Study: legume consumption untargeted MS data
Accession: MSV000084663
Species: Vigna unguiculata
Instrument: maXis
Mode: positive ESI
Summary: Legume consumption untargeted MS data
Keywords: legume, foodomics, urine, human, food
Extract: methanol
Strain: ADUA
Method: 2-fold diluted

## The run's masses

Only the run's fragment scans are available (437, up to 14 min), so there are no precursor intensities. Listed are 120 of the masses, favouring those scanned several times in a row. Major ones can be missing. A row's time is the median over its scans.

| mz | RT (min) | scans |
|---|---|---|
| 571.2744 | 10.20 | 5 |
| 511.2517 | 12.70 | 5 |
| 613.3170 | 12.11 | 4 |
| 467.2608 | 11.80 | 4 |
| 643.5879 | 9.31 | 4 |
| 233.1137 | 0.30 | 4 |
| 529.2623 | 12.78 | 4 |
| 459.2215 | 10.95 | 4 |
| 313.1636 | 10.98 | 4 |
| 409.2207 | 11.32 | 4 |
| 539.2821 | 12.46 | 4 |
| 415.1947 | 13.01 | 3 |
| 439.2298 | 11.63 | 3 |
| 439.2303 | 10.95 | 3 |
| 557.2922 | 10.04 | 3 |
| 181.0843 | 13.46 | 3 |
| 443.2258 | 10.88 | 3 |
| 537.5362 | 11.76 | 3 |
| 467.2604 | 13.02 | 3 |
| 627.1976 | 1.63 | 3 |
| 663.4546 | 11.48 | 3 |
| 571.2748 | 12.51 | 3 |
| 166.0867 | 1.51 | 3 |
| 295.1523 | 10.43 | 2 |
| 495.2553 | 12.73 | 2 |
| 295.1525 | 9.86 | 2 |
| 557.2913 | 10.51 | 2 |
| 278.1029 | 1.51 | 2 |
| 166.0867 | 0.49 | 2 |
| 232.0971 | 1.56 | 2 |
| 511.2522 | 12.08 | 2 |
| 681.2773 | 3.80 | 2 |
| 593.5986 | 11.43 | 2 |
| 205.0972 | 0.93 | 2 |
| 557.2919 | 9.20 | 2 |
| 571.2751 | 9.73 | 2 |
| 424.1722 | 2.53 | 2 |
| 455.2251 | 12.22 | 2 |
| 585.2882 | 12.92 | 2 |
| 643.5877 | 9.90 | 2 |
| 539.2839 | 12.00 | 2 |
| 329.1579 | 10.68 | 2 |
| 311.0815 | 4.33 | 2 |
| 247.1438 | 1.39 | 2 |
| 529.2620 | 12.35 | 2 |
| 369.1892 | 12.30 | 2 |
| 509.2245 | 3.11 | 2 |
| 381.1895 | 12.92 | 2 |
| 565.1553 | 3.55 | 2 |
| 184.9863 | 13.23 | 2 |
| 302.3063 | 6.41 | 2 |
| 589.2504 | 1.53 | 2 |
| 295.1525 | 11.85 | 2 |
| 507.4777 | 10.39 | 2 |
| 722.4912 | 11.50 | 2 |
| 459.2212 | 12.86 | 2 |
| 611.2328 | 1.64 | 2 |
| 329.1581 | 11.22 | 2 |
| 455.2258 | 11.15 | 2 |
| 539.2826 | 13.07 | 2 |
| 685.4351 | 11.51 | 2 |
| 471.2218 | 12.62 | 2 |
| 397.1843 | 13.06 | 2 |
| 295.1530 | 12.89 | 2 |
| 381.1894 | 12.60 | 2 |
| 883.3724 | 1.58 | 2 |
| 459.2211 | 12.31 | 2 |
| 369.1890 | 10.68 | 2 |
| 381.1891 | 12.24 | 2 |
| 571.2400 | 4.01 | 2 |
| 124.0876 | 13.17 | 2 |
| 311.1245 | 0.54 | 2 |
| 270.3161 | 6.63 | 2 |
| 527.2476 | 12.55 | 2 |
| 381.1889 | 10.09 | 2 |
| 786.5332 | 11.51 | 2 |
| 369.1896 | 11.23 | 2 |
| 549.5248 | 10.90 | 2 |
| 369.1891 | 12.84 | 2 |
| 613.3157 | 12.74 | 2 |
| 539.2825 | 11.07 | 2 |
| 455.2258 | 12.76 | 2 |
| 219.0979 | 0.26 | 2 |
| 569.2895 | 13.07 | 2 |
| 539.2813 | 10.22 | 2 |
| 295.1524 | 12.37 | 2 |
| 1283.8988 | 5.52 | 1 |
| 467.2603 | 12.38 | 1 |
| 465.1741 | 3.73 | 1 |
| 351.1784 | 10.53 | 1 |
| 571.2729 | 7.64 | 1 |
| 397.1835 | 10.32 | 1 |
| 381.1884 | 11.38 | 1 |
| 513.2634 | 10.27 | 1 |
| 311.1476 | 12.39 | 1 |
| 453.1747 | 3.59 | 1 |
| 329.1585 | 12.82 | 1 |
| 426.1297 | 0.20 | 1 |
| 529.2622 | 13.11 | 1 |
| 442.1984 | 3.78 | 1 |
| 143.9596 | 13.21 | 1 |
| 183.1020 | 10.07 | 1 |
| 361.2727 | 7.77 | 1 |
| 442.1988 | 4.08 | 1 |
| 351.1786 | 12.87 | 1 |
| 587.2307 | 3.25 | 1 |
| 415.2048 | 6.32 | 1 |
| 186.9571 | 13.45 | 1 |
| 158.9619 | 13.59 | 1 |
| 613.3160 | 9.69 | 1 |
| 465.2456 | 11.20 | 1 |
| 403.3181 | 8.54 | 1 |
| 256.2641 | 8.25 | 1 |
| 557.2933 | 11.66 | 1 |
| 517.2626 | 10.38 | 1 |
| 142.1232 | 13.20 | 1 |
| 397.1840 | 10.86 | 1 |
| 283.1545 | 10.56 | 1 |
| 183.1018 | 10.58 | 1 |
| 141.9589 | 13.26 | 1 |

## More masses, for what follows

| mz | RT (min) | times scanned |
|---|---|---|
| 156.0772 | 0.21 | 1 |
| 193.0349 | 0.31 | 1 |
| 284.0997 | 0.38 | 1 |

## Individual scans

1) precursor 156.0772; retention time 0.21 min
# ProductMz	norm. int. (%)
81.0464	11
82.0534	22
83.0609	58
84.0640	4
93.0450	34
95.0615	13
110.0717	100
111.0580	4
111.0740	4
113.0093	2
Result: Putatively histidine (C6H9N3O2, [M+H]+): NC(Cc1cnc[nH]1)C(=O)O. Compound class: Organic acids and derivatives > Carboxylic acids and derivatives.
Assigned peaks:
- 83.0609 = C4H7N2+ (C2H3NO2 lost)
- 93.0450 = C5H5N2+ (CH5NO2 lost)
- 95.0615 = C5H7N2+ (CH3NO2 lost)
- 110.0717 = C5H8N3+ histidine immonium

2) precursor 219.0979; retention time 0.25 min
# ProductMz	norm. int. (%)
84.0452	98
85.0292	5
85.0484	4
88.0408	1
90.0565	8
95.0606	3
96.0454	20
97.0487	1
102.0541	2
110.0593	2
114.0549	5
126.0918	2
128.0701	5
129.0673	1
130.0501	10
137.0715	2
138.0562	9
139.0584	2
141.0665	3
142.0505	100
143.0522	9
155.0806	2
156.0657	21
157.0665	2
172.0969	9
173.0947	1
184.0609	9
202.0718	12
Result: [M+H]+ of C8H14N2O5; best candidate, uncertain: 5-amino-2-(2-carboxyethylamino)-5-oxopentanoic acid, NC(=O)CCC(NCCC(=O)O)C(=O)O. Likely class: Carboxylic acids and derivatives.
Structure candidates for C8H14N2O5 [M+H]+, most likely first:
- 5-amino-2-(2-carboxyethylamino)-5-oxopentanoic acid, NC(=O)CCC(NCCC(=O)O)C(=O)O, p=0.64
- gamma-glutamyl-beta-alanine, NC(CCC(=O)NCCC(=O)O)C(=O)O, p=0.03
- other, p=0.33
Assigned peaks:
- 84.0452 = C4H6NO+ (C4H9NO4 lost)
- 85.0292 = C4H5O2+ (C4H10N2O3 lost)
- 96.0454 = C5H6NO+ (C3H9NO4 lost)
- 114.0549 = C5H8NO2+ (C3H7NO3 lost)
- 128.0701 = C6H10NO2+ (C2H5NO3 lost)
- 130.0501 = C5H8NO3+ (C3H7NO2 lost)
- 138.0562 = C7H8NO2+
- 142.0505 = C6H8NO3+ (C2H7NO2 lost)
- 156.0657 = C7H10NO3+ (CH5NO2 lost)
- 184.0609 = C8H10NO4+ (H2O + NH3 lost)
- 202.0718 = C8H12NO5+ (NH3 lost)

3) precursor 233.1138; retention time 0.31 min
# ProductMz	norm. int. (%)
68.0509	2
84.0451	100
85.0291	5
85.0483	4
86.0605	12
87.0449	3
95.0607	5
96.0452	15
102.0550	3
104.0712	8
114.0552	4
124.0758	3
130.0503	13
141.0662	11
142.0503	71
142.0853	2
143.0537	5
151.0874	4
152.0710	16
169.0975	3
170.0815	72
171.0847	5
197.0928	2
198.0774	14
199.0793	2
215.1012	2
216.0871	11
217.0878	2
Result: Likely formula C9H16N2O5 ([M+H]+, ion C9H17N2O5+). Likely class: Carboxylic acids and derivatives.
Structure candidates for C9H16N2O5 [M+H]+, most likely first:
- 5-amino-2-(2-carboxypropylamino)-5-oxopentanoic acid, CC(CNC(CCC(N)=O)C(=O)O)C(=O)O, p=0.18
- CC(CNC(=O)CCC(N)C(=O)O)C(=O)O, p=0.07
- gamma-Glutamyl-GABA, NC(CCC(=O)NCCCC(=O)O)C(=O)O, p=0.03
- other, p=0.72
Assigned peaks:
- 84.0451 = C4H6NO+ (C5H11NO4 lost)
- 85.0291 = C4H5O2+ (C5H12N2O3 lost)
- 86.0605 = C4H8NO+ (C5H9NO4 lost)
- 95.0607 = C5H7N2+ (C4H10O5 lost)
- 96.0452 = C5H6NO+ (C4H11NO4 lost)
- 104.0712 = C4H10NO2+ (C5H7NO3 lost)
- 130.0503 = C5H8NO3+ (C4H9NO2 lost)
- 141.0662 = C6H9N2O2+ (C3H8O3 lost)
- 142.0503 = C6H8NO3+ (C3H9NO2 lost)
- 151.0874 = C8H11N2O+
- 152.0710 = C8H10NO2+
- 170.0815 = C8H12NO3+ (CH5NO2 lost)
- 198.0774 = C9H12NO4+ (H2O + NH3 lost)
- 216.0871 = C9H14NO5+ (NH3 lost)

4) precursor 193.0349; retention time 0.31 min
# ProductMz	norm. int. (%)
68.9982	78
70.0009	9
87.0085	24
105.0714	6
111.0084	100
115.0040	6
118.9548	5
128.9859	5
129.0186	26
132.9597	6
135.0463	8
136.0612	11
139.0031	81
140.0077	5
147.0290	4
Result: Putatively Citric acid (C6H8O7, [M+H]+): O=C(O)CC(O)(CC(=O)O)C(=O)O A positional isomer or stereoisomer could give the same spectrum. Belongs to Organic acids and derivatives > Carboxylic acids and derivatives.
Assigned peaks:
- 68.9982 = C3HO2+ (C3H8O5 lost)
- 87.0085 = C3H3O3+ (C3H6O4 lost)
- 111.0084 = C5H3O3+
- 115.0040 = C4H3O4+ (C2H6O3 lost)
- 129.0186 = C5H5O4+ (CH2O2 + H2O lost)

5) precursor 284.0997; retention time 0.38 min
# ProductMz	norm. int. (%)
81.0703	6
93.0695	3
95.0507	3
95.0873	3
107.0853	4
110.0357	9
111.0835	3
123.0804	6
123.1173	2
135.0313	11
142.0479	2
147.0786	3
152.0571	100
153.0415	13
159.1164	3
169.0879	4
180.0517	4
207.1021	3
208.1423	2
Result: [M+H]+ of C10H13N5O5, probably Guanosine, Nc1nc2c(ncn2C2OC(CO)C(O)C2O)c(=O)[nH]1.
Structure candidates for C10H13N5O5 [M+H]+, most likely first:
- Guanosine, Nc1nc2c(ncn2C2OC(CO)C(O)C2O)c(=O)[nH]1, p=0.71
- other, p=0.29
Assigned peaks:
- 81.0703 = C6H9+
- 110.0357 = C4H4N3O+ (C6H10N2O4 lost)
- 135.0313 = C5H3N4O+ (C5H11NO4 lost)
- 152.0571 = C5H6N5O+ protonated guanine
- 153.0415 = C5H5N4O2+ (C5H9NO3 lost)
- 180.0517 = C6H6N5O2+ (C4H8O3 lost)

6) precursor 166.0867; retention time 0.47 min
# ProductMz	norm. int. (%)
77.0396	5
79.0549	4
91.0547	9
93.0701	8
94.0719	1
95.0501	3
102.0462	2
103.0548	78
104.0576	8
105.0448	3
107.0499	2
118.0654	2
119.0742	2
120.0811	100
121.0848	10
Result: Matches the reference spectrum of Phenylalanine. Formula C9H11NO2, ion [M+H]+, structure NC(Cc1ccccc1)C(=O)O. Class: Organic acids and derivatives / Carboxylic acids and derivatives.
Assigned peaks:
- 79.0549 = C6H7+ (C3H5NO2 lost)
- 91.0547 = C7H7+ benzyl/tropylium
- 93.0701 = C7H9+ (C2H3NO2 lost)
- 95.0501 = C6H7O+ (C3H5NO lost)
- 103.0548 = C8H7+ (CH5NO2 lost)
- 107.0499 = C7H7O+ (C2H5NO lost)
- 118.0654 = C8H8N+ (CH4O2 lost)
- 120.0811 = C8H10N+ phenylalanine immonium

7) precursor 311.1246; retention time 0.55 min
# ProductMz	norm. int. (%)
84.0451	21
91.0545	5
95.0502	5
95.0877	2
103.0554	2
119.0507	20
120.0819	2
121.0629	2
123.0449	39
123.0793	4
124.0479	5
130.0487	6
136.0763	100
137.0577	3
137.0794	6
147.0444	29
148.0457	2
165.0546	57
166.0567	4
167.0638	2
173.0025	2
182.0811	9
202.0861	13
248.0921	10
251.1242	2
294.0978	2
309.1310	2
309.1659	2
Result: [M+H]+ of Glutamyltyrosine (C14H18N2O6); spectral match. NC(CCC(=O)NC(Cc1ccc(O)cc1)C(=O)O)C(=O)O No standard was run, so an isomer is possible. Class: Organic acids and derivatives > Carboxylic acids and derivatives.
Assigned peaks:
- 84.0451 = C4H6NO+
- 91.0545 = C7H7+ benzyl/tropylium
- 95.0502 = C6H7O+
- 136.0763 = C8H10NO+ tyrosine immonium
- 147.0444 = C9H7O2+ (C5H12N2O4 lost)
- 165.0546 = C9H9O3+ (C5H10N2O3 lost)
- 182.0811 = C9H12NO3+ (C5H7NO3 lost)
- 202.0861 = C12H12NO2+ (C2H7NO4 lost)
- 248.0921 = C13H14NO4+ (CH5NO2 lost)
- 294.0978 = C14H16NO6+ (NH3 lost)

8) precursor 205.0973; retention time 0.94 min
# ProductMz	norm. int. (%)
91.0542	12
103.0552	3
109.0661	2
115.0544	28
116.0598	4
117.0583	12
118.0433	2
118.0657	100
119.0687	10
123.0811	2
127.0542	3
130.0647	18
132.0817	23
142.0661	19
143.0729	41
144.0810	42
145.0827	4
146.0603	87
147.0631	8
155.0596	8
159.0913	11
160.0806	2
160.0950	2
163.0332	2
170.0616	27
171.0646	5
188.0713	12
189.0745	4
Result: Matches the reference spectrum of Tryptophan. Formula C11H12N2O2, ion [M+H]+, structure NC(Cc1c[nH]c2ccccc12)C(=O)O. Class: Organoheterocyclic compounds > Indoles and derivatives.
Assigned peaks:
- 91.0542 = C7H7+ (C4H6N2O2 lost)
- 115.0544 = C9H7+ (C2H6N2O2 lost)
- 117.0583 = C8H7N+•
- 118.0657 = C8H8N+ (C3H5NO2 lost)
- 127.0542 = C10H7+ (CH6N2O2 lost)
- 130.0647 = C9H8N+ indolylmethyl (quinolinium)
- 132.0817 = C9H10N+ (C2H3NO2 lost)
- 142.0661 = C10H8N+ (CH5NO2 lost)
- 143.0729 = C10H9N+•
- 144.0810 = C10H10N+ (CH3NO2 lost)
- 146.0603 = C9H8NO+ (C2H5NO lost)
- 159.0913 = C10H11N2+ tryptophan immonium
- 170.0616 = C11H8NO+ (H2O + NH3 lost)
- 188.0713 = C11H10NO2+ (NH3 lost)

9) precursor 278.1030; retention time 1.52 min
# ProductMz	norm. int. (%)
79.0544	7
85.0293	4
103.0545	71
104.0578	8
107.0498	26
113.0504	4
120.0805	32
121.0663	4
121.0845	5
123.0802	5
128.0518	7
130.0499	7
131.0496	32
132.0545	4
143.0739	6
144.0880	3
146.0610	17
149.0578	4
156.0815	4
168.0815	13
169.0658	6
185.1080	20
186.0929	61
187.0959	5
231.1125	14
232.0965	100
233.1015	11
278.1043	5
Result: Likely formula C14H15NO5 ([M+H]+, ion C14H16NO5+). Likely class: Carboxylic acids and derivatives.
Structure candidates, most likely first:
- O=C(O)C1CCC(=O)N1C(Cc1ccccc1)C(=O)O as [M+H]+ (in silico), p=0.15
- O=C(O)C1CC(=O)N(C(Cc2ccccc2)C(=O)O)C1 as [M+H]+, p=0.08
- 2-[[(1R)-1-carboxy-2-phenylethyl]amino]pentanedioic acid, O=C(O)CCC(NC(Cc1ccccc1)C(=O)O)C(=O)O as [M+H-H2O]+, p=0.03
- other, p=0.74
Assigned peaks:
- 79.0544 = C6H7+ (C8H9NO5 lost)
- 103.0545 = C8H7+ (C6H9NO5 lost)
- 107.0498 = C7H7O+ (C7H9NO4 lost)
- 120.0805 = C8H10N+ (C6H6O5 lost)
- 130.0499 = C5H8NO3+ (C9H8O2 lost)
- 131.0496 = C9H7O+ (C5H9NO4 lost)
- 146.0610 = C9H8NO+ (C5H8O4 lost)
- 156.0815 = C11H10N+ (C3H6O5 lost)
- 168.0815 = C12H10N+ (C2H6O5 lost)
- 169.0658 = C12H9O+ (C2H7NO4 lost)
- 186.0929 = C12H12NO+ (C2H4O4 lost)
- 232.0965 = C13H14NO3+ (CH2O2 lost)
- 278.1043 = C14H16NO5+ (precursor)

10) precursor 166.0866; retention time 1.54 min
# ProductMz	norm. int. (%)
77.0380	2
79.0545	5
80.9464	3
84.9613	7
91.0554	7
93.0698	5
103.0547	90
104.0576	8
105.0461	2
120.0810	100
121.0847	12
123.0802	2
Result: Level 2: Phenylalanine | C9H11NO2 | [M+H]+ | NC(Cc1ccccc1)C(=O)O. Belongs to Organic acids and derivatives / Carboxylic acids and derivatives.
Assigned peaks:
- 79.0545 = C6H7+ (C3H5NO2 lost)
- 91.0554 = C7H7+ benzyl/tropylium
- 93.0698 = C7H9+ (C2H3NO2 lost)
- 103.0547 = C8H7+ (CH5NO2 lost)
- 120.0810 = C8H10N+ phenylalanine immonium

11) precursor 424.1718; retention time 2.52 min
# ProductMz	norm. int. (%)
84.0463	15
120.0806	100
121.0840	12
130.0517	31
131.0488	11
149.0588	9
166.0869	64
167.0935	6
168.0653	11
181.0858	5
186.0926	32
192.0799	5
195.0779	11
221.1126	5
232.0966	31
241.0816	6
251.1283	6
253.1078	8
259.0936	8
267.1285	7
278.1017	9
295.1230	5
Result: Likely formula C19H25N3O8 ([M+H]+, ion C19H26N3O8+). Likely class: Carboxylic acids and derivatives.
Structure candidates for C19H25N3O8 [M+H]+, most likely first:
- NC(CCC(=O)NC(CCC(=O)NC(Cc1ccccc1)C(=O)O)C(=O)O)C(=O)O (in silico), p=0.17
- NC(CCC(=O)NC(CCC(=O)O)C(=O)NC(Cc1ccccc1)C(=O)O)C(=O)O (in silico), p=0.03
- other, p=0.80
Assigned peaks:
- 120.0806 = C8H10N+
- 131.0488 = C9H7O+
- 166.0869 = C9H12NO2+
- 168.0653 = C8H10NO3+
- 186.0926 = C12H12NO+
- 195.0779 = C9H11N2O3+
- 232.0966 = C13H14NO3+ (C6H12N2O5 lost)
- 241.0816 = C10H13N2O5+ (C9H13NO3 lost)
- 253.1078 = C13H17O5+ (C6H9N3O3 lost)
- 259.0936 = C10H15N2O6+ (C9H11NO2 lost)
- 278.1017 = C14H16NO5+ (C5H10N2O3 lost)

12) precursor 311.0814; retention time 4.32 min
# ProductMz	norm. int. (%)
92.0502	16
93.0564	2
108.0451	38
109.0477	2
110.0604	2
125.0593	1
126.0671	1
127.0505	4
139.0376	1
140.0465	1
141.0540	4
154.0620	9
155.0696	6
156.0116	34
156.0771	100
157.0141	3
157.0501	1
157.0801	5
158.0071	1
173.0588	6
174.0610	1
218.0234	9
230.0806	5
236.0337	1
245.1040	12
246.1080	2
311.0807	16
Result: [M+H]+ of C12H14N4O4S, probably Sulfadimethoxine, COc1cc(NS(=O)(=O)c2ccc(N)cc2)nc(OC)n1. Likely class: Benzene and substituted derivatives.
Structure candidates for C12H14N4O4S [M+H]+, most likely first:
- Sulfadimethoxine, COc1cc(NS(=O)(=O)c2ccc(N)cc2)nc(OC)n1, p=0.71
- sulphamoprine, COc1cc(OC)nc(NS(=O)(=O)c2ccc(N)cc2)n1, p=0.09
- Sulfadoxine, COc1ncnc(NS(=O)(=O)c2ccc(N)cc2)c1OC, p=0.05
- other, p=0.15
Assigned peaks:
- 92.0502 = C6H6N+
- 108.0451 = C6H6NO+
- 154.0620 = C6H8N3O2+ (C6H7NO2S lost)
- 156.0116 = C6H6NO2S+ (C6H9N3O2 lost)
- 156.0771 = C6H10N3O2+ (C6H5NO2S lost)
- 218.0234 = C6H8N3O4S+ (C6H7N lost)
- 245.1040 = C12H13N4O2+ (H2O2S lost)
- 311.0807 = C12H15N4O4S+ (precursor)

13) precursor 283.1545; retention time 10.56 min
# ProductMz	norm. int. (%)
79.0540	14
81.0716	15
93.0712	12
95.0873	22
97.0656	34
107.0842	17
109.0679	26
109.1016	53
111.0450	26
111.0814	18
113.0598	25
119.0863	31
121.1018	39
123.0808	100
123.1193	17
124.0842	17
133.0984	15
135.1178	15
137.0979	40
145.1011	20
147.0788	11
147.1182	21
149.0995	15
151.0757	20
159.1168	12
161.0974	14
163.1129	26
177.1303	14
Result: [M+H]+ of C15H22O5, probably artemisinin, CC1CCC2C(C)C(=O)OC3OC4(C)CCC1C32OO4.
Structure candidates for C15H22O5 [M+H]+, most likely first:
- artemisinin, CC1CCC2C(C)C(=O)OC3OC4(C)CCC1C32OO4, p=0.72
- CC1CCC2CC(=O)OC3(C)OC4(C)CCC1C23OO4, p=0.05
- CC1CCC23OOC(C)(O2)C2OC3(C1)C(C)C(=O)C2C, p=0.04
- CC1COC2OC3(C)CCC4C(C)C(=O)CC1C24OO3, p=0.03
- other, p=0.16
Assigned peaks:
- 79.0540 = C6H7+
- 93.0712 = C7H9+ (C8H14O5 lost)
- 97.0656 = C6H9O+ (C9H14O4 lost)
- 109.1016 = C8H13+ (C7H10O5 lost)
- 111.0450 = C6H7O2+ (C9H16O3 lost)
- 111.0814 = C7H11O+ (C8H12O4 lost)
- 113.0598 = C6H9O2+ (C9H14O3 lost)
- 119.0863 = C9H11+ (C6H12O5 lost)
- 135.1178 = C10H15+ (C5H8O5 lost)
- 145.1011 = C11H13+ (C4H10O5 lost)
- 147.1182 = C11H15+ (C4H8O5 lost)
- 151.0757 = C9H11O2+ (C6H12O3 lost)
- 159.1168 = C12H15+ (C3H8O5 lost)
- 161.0974 = C11H13O+ (C4H10O4 lost)
- 163.1129 = C11H15O+ (C4H8O4 lost)

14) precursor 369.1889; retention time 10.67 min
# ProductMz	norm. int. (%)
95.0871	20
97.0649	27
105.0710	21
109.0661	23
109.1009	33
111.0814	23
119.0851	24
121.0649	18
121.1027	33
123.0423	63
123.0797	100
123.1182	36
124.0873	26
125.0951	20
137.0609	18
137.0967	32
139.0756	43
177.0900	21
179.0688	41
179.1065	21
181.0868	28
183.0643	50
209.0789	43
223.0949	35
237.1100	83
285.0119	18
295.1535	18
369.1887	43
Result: Likely formula C17H30O7 ([M+Na]+, ion C17H30NaO7+). A better scan would help confirm this.
Assigned peaks:
- 97.0649 = C6H9O+
- 105.0710 = C8H9+
- 109.0661 = C7H9O+
- 109.1009 = C8H13+
- 111.0814 = C7H11O+
- 119.0851 = C9H11+
- 123.1182 = C9H15+
- 139.0756 = C8H11O2+
- 223.0949 = C10H16NaO4+ (C7H14O3 lost)
- 369.1887 = C17H30NaO7+ (precursor)

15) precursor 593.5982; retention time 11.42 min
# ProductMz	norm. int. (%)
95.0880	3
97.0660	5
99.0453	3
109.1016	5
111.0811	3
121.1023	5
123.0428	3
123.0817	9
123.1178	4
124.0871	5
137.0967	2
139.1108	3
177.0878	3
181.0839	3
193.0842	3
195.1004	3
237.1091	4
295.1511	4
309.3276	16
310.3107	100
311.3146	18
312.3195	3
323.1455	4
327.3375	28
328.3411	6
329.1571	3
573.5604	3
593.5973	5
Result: Likely CCCCCCCCCCCCCCCCCC(=O)NCCNC(=O)CCCCCCCCCCCCCCCCC or a close isomer (C38H76N2O2, [M+H]+). Likely class: Fatty Acyls.
Assigned peaks:
- 97.0660 = C6H9O+
- 109.1016 = C8H13+
- 309.3276 = C20H41N2+
- 310.3107 = C20H40NO+
- 327.3375 = C20H43N2O+
- 593.5973 = C38H77N2O2+ (precursor)

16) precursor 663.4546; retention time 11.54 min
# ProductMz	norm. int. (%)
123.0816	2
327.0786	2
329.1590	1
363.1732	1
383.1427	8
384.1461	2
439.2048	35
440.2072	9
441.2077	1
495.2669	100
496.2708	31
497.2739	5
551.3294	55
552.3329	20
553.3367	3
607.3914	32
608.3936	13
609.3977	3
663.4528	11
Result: Tris(2,4-di-tert-butylphenyl)phosphate, C42H63O4P, [M+H]+, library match (level 2). SMILES CC(C)(C)c1ccc(OP(=O)(Oc2ccc(C(C)(C)C)cc2C(C)(C)C)Oc2ccc(C(C)(C)C)cc2C(C)(C)C)c(C(C)(C)C)c1. Belongs to Organic phosphoric acids and derivatives.
Assigned peaks:
- 327.0786 = C18H16O4P+
- 383.1427 = C22H24O4P+
- 439.2048 = C26H32O4P+
- 495.2669 = C30H40O4P+ (C12H24 lost)
- 551.3294 = C34H48O4P+ (C8H16 lost)
- 607.3914 = C38H56O4P+ (C4H8 lost)
- 663.4528 = C42H64O4P+ (precursor)

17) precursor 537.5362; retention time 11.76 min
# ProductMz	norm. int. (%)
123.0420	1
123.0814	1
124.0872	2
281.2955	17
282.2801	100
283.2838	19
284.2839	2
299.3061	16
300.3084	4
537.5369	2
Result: [M+H]+ of C34H68N2O2; a weak lead is N-[2-(hexadecanoylamino)ethyl]hexadecanamide, CCCCCCCCCCCCCCCC(=O)NCCNC(=O)CCCCCCCCCCCCCCC or something close to it. Likely class: Fatty Acyls.
Assigned peaks:
- 281.2955 = C18H37N2+
- 282.2801 = C18H36NO+
- 299.3061 = C18H39N2O+
- 537.5369 = C34H69N2O2+ (precursor)

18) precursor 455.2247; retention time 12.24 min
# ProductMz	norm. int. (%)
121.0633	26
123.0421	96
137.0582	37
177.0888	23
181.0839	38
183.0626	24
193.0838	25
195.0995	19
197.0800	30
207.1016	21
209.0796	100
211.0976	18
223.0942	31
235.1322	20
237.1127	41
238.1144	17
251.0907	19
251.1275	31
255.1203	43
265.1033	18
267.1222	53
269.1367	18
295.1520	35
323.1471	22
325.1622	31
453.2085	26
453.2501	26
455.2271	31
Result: Likely formula C21H36O9 ([M+Na]+, ion C21H36NaO9+).
Assigned peaks:
- 207.1016 = C12H15O3+
- 211.0976 = C11H15O4+
- 223.0942 = C10H16NaO4+
- 251.0907 = C11H16NaO5+
- 269.1367 = C12H22NaO5+ (C9H14O4 lost)
- 323.1471 = C15H24NaO6+ (C6H12O3 lost)
- 325.1622 = C15H26NaO6+ (C6H10O3 lost)
- 455.2271 = C21H36NaO9+ (precursor)

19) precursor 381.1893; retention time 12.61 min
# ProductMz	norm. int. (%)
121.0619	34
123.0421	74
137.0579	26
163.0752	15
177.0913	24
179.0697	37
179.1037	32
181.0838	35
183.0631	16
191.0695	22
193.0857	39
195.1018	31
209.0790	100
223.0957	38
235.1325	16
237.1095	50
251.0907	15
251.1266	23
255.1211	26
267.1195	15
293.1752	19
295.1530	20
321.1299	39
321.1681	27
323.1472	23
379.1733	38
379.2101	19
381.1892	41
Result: Likely formula C18H30O7 ([M+Na]+, ion C18H30NaO7+). A better scan would help confirm this.
Assigned peaks:
- 163.0752 = C10H11O2+
- 191.0695 = C9H12NaO3+ (C9H18O4 lost)
- 223.0957 = C10H16NaO4+ (C8H14O3 lost)
- 251.0907 = C11H16NaO5+ (C7H14O2 lost)
- 293.1752 = C17H25O4+
- 321.1681 = C16H26NaO5+ (C2H4O2 lost)
- 323.1472 = C15H24NaO6+ (C3H6O lost)
- 381.1892 = C18H30NaO7+ (precursor)

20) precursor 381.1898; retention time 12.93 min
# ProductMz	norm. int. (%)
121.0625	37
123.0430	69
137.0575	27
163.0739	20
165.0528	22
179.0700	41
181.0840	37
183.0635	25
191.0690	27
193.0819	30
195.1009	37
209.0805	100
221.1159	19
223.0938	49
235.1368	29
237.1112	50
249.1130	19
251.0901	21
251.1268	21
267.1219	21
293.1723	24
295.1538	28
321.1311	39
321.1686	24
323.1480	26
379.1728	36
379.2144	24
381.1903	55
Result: Likely formula C18H30O7 ([M+Na]+, ion C18H30NaO7+). A better scan would help confirm this.
Assigned peaks:
- 163.0739 = C8H12NaO2+
- 165.0528 = C7H10NaO3+
- 191.0690 = C9H12NaO3+ (C9H18O4 lost)
- 221.1159 = C11H18NaO3+ (C7H12O4 lost)
- 223.0938 = C10H16NaO4+ (C8H14O3 lost)
- 251.0901 = C11H16NaO5+ (C7H14O2 lost)
- 293.1723 = C15H26NaO4+ (C3H4O3 lost)
- 321.1311 = C15H22NaO6+ (C3H8O lost)
- 321.1686 = C16H26NaO5+ (C2H4O2 lost)
- 323.1480 = C15H24NaO6+ (C3H6O lost)
- 381.1903 = C18H30NaO7+ (precursor)

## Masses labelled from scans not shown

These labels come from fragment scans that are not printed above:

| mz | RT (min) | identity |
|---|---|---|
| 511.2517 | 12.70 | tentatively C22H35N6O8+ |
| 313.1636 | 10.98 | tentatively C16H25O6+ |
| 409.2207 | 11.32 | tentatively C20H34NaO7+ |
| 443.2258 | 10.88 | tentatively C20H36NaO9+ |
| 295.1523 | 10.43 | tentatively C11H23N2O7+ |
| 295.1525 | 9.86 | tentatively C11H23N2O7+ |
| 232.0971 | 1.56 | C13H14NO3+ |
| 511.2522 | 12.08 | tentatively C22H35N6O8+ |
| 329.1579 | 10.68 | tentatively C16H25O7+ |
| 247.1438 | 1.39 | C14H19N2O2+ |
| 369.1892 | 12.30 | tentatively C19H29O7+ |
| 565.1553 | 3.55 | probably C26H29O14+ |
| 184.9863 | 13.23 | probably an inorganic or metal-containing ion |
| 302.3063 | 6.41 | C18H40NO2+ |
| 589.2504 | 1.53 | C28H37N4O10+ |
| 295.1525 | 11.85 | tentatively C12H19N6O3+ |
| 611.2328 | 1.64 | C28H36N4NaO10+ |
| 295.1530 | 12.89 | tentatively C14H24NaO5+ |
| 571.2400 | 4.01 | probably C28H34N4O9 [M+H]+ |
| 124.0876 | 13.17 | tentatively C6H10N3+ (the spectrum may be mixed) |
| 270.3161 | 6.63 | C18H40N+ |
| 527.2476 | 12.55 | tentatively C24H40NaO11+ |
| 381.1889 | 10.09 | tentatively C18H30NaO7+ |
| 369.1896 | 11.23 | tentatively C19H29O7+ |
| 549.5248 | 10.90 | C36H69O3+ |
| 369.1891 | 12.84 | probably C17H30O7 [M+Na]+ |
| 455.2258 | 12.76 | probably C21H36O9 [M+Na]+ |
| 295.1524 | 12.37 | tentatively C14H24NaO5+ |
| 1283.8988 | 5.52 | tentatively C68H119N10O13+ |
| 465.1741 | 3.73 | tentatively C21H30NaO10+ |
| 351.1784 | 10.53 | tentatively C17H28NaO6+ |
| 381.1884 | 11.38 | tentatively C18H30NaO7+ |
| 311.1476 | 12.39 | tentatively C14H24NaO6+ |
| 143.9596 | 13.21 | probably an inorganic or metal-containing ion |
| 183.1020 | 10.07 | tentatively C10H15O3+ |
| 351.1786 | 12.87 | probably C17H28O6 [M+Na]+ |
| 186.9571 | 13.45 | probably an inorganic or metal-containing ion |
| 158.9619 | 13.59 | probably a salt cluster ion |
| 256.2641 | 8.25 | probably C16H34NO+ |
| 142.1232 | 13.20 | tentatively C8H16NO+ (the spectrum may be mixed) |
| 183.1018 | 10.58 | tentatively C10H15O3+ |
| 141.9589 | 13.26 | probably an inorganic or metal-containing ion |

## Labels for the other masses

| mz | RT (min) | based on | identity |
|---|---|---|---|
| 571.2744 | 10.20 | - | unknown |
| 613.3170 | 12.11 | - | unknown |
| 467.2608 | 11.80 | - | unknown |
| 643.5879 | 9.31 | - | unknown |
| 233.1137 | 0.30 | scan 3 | probably C9H16N2O5 [M+H]+ |
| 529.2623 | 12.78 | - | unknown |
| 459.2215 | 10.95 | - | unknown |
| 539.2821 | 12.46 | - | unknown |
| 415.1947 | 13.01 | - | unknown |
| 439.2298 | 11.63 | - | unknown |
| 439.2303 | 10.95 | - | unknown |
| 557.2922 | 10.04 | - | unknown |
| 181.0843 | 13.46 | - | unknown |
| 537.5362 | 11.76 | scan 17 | tentatively N-[2-(hexadecanoylamino)ethyl]hexadecanamide or an isomer, C34H68N2O2 [M+H]+, usually a lab contaminant |
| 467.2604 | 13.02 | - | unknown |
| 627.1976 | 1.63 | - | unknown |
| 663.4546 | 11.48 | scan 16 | putatively Tris(2,4-di-tert-butylphenyl)phosphate, C42H63O4P [M+H]+, usually a lab contaminant |
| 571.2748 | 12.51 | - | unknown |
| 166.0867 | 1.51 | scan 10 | putatively Phenylalanine, C9H11NO2 [M+H]+ |
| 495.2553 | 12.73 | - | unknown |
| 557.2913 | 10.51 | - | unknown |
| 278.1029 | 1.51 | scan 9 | probably C14H15NO5 [M+H]+ |
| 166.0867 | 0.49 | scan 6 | putatively Phenylalanine, C9H11NO2 [M+H]+ |
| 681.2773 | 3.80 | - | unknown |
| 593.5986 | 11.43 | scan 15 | likely CCCCCCCCCCCCCCCCCC(=O)NCCNC(=O)CCCCCCCCCCCCCCCCC or an isomer, C38H76N2O2 [M+H]+, usually a lab contaminant |
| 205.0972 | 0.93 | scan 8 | putatively Tryptophan, C11H12N2O2 [M+H]+ |
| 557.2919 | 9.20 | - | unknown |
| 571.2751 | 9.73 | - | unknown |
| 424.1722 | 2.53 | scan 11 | probably C19H25N3O8 [M+H]+ |
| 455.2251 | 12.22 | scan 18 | probably C21H36O9 [M+Na]+ |
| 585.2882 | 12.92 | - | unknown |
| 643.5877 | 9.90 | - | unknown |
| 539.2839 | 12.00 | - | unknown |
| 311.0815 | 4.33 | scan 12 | likely Sulfadimethoxine, C12H14N4O4S [M+H]+, often an added standard |
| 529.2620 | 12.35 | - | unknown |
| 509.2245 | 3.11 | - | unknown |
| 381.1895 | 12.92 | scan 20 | probably C18H30O7 [M+Na]+ |
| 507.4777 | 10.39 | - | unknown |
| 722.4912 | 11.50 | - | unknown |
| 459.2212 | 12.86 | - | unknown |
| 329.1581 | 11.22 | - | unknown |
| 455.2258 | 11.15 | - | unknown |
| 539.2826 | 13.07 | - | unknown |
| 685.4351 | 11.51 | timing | probably [M+Na]+ of the molecule that gives 663.4546 (putatively Tris(2,4-di-tert-butylphenyl)phosphate), usually a lab contaminant |
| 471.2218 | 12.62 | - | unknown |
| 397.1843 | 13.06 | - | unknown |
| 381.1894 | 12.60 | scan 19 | probably C18H30O7 [M+Na]+ |
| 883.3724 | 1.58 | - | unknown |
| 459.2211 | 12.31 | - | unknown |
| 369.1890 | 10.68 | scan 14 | probably C17H30O7 [M+Na]+ |
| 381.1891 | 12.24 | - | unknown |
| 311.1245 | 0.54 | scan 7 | putatively Glutamyltyrosine, C14H18N2O6 [M+H]+ |
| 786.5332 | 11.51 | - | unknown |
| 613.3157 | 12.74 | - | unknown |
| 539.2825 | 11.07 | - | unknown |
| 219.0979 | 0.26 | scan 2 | tentatively 5-amino-2-(2-carboxyethylamino)-5-oxopentanoic acid, C8H14N2O5 [M+H]+ |
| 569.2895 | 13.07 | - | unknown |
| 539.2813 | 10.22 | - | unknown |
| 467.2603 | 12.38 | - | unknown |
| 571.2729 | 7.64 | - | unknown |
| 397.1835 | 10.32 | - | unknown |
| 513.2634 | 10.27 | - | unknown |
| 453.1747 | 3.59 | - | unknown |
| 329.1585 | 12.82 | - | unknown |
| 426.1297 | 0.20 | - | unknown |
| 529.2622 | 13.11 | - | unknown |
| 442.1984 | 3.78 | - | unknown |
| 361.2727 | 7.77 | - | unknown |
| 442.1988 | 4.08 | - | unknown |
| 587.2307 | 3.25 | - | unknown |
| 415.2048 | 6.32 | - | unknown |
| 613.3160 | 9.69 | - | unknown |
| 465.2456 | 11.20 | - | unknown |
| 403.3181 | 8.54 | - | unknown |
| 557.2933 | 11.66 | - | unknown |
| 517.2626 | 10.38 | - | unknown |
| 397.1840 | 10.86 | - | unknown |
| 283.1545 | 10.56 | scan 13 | likely artemisinin, C15H22O5 [M+H]+ |
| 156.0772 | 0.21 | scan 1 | putatively histidine, C6H9N3O2 [M+H]+ |
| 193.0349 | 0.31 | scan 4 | putatively Citric acid, C6H8O7 [M+H]+ |
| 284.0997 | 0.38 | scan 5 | likely Guanosine, C10H13N5O5 [M+H]+ |

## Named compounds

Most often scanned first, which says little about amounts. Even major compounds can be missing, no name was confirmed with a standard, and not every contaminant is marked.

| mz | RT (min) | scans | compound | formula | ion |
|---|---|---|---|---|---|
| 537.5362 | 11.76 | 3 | tentatively N-[2-(hexadecanoylamino)ethyl]hexadecanamide or an isomer, usually a lab contaminant | C34H68N2O2 | [M+H]+ |
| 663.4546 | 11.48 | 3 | putatively Tris(2,4-di-tert-butylphenyl)phosphate, usually a lab contaminant | C42H63O4P | [M+H]+ |
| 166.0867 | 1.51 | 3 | putatively Phenylalanine | C9H11NO2 | [M+H]+ |
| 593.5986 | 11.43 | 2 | likely CCCCCCCCCCCCCCCCCC(=O)NCCNC(=O)CCCCCCCCCCCCCCCCC or an isomer, usually a lab contaminant | C38H76N2O2 | [M+H]+ |
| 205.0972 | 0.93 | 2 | putatively Tryptophan | C11H12N2O2 | [M+H]+ |
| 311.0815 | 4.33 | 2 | likely Sulfadimethoxine, often an added standard | C12H14N4O4S | [M+H]+ |
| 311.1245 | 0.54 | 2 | putatively Glutamyltyrosine | C14H18N2O6 | [M+H]+ |
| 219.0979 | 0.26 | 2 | tentatively 5-amino-2-(2-carboxyethylamino)-5-oxopentanoic acid | C8H14N2O5 | [M+H]+ |
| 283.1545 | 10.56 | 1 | likely artemisinin | C15H22O5 | [M+H]+ |
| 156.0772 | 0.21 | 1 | putatively histidine | C6H9N3O2 | [M+H]+ |
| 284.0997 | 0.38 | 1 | likely Guanosine | C10H13N5O5 | [M+H]+ |
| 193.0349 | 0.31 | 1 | putatively Citric acid | C6H8O7 | [M+H]+ |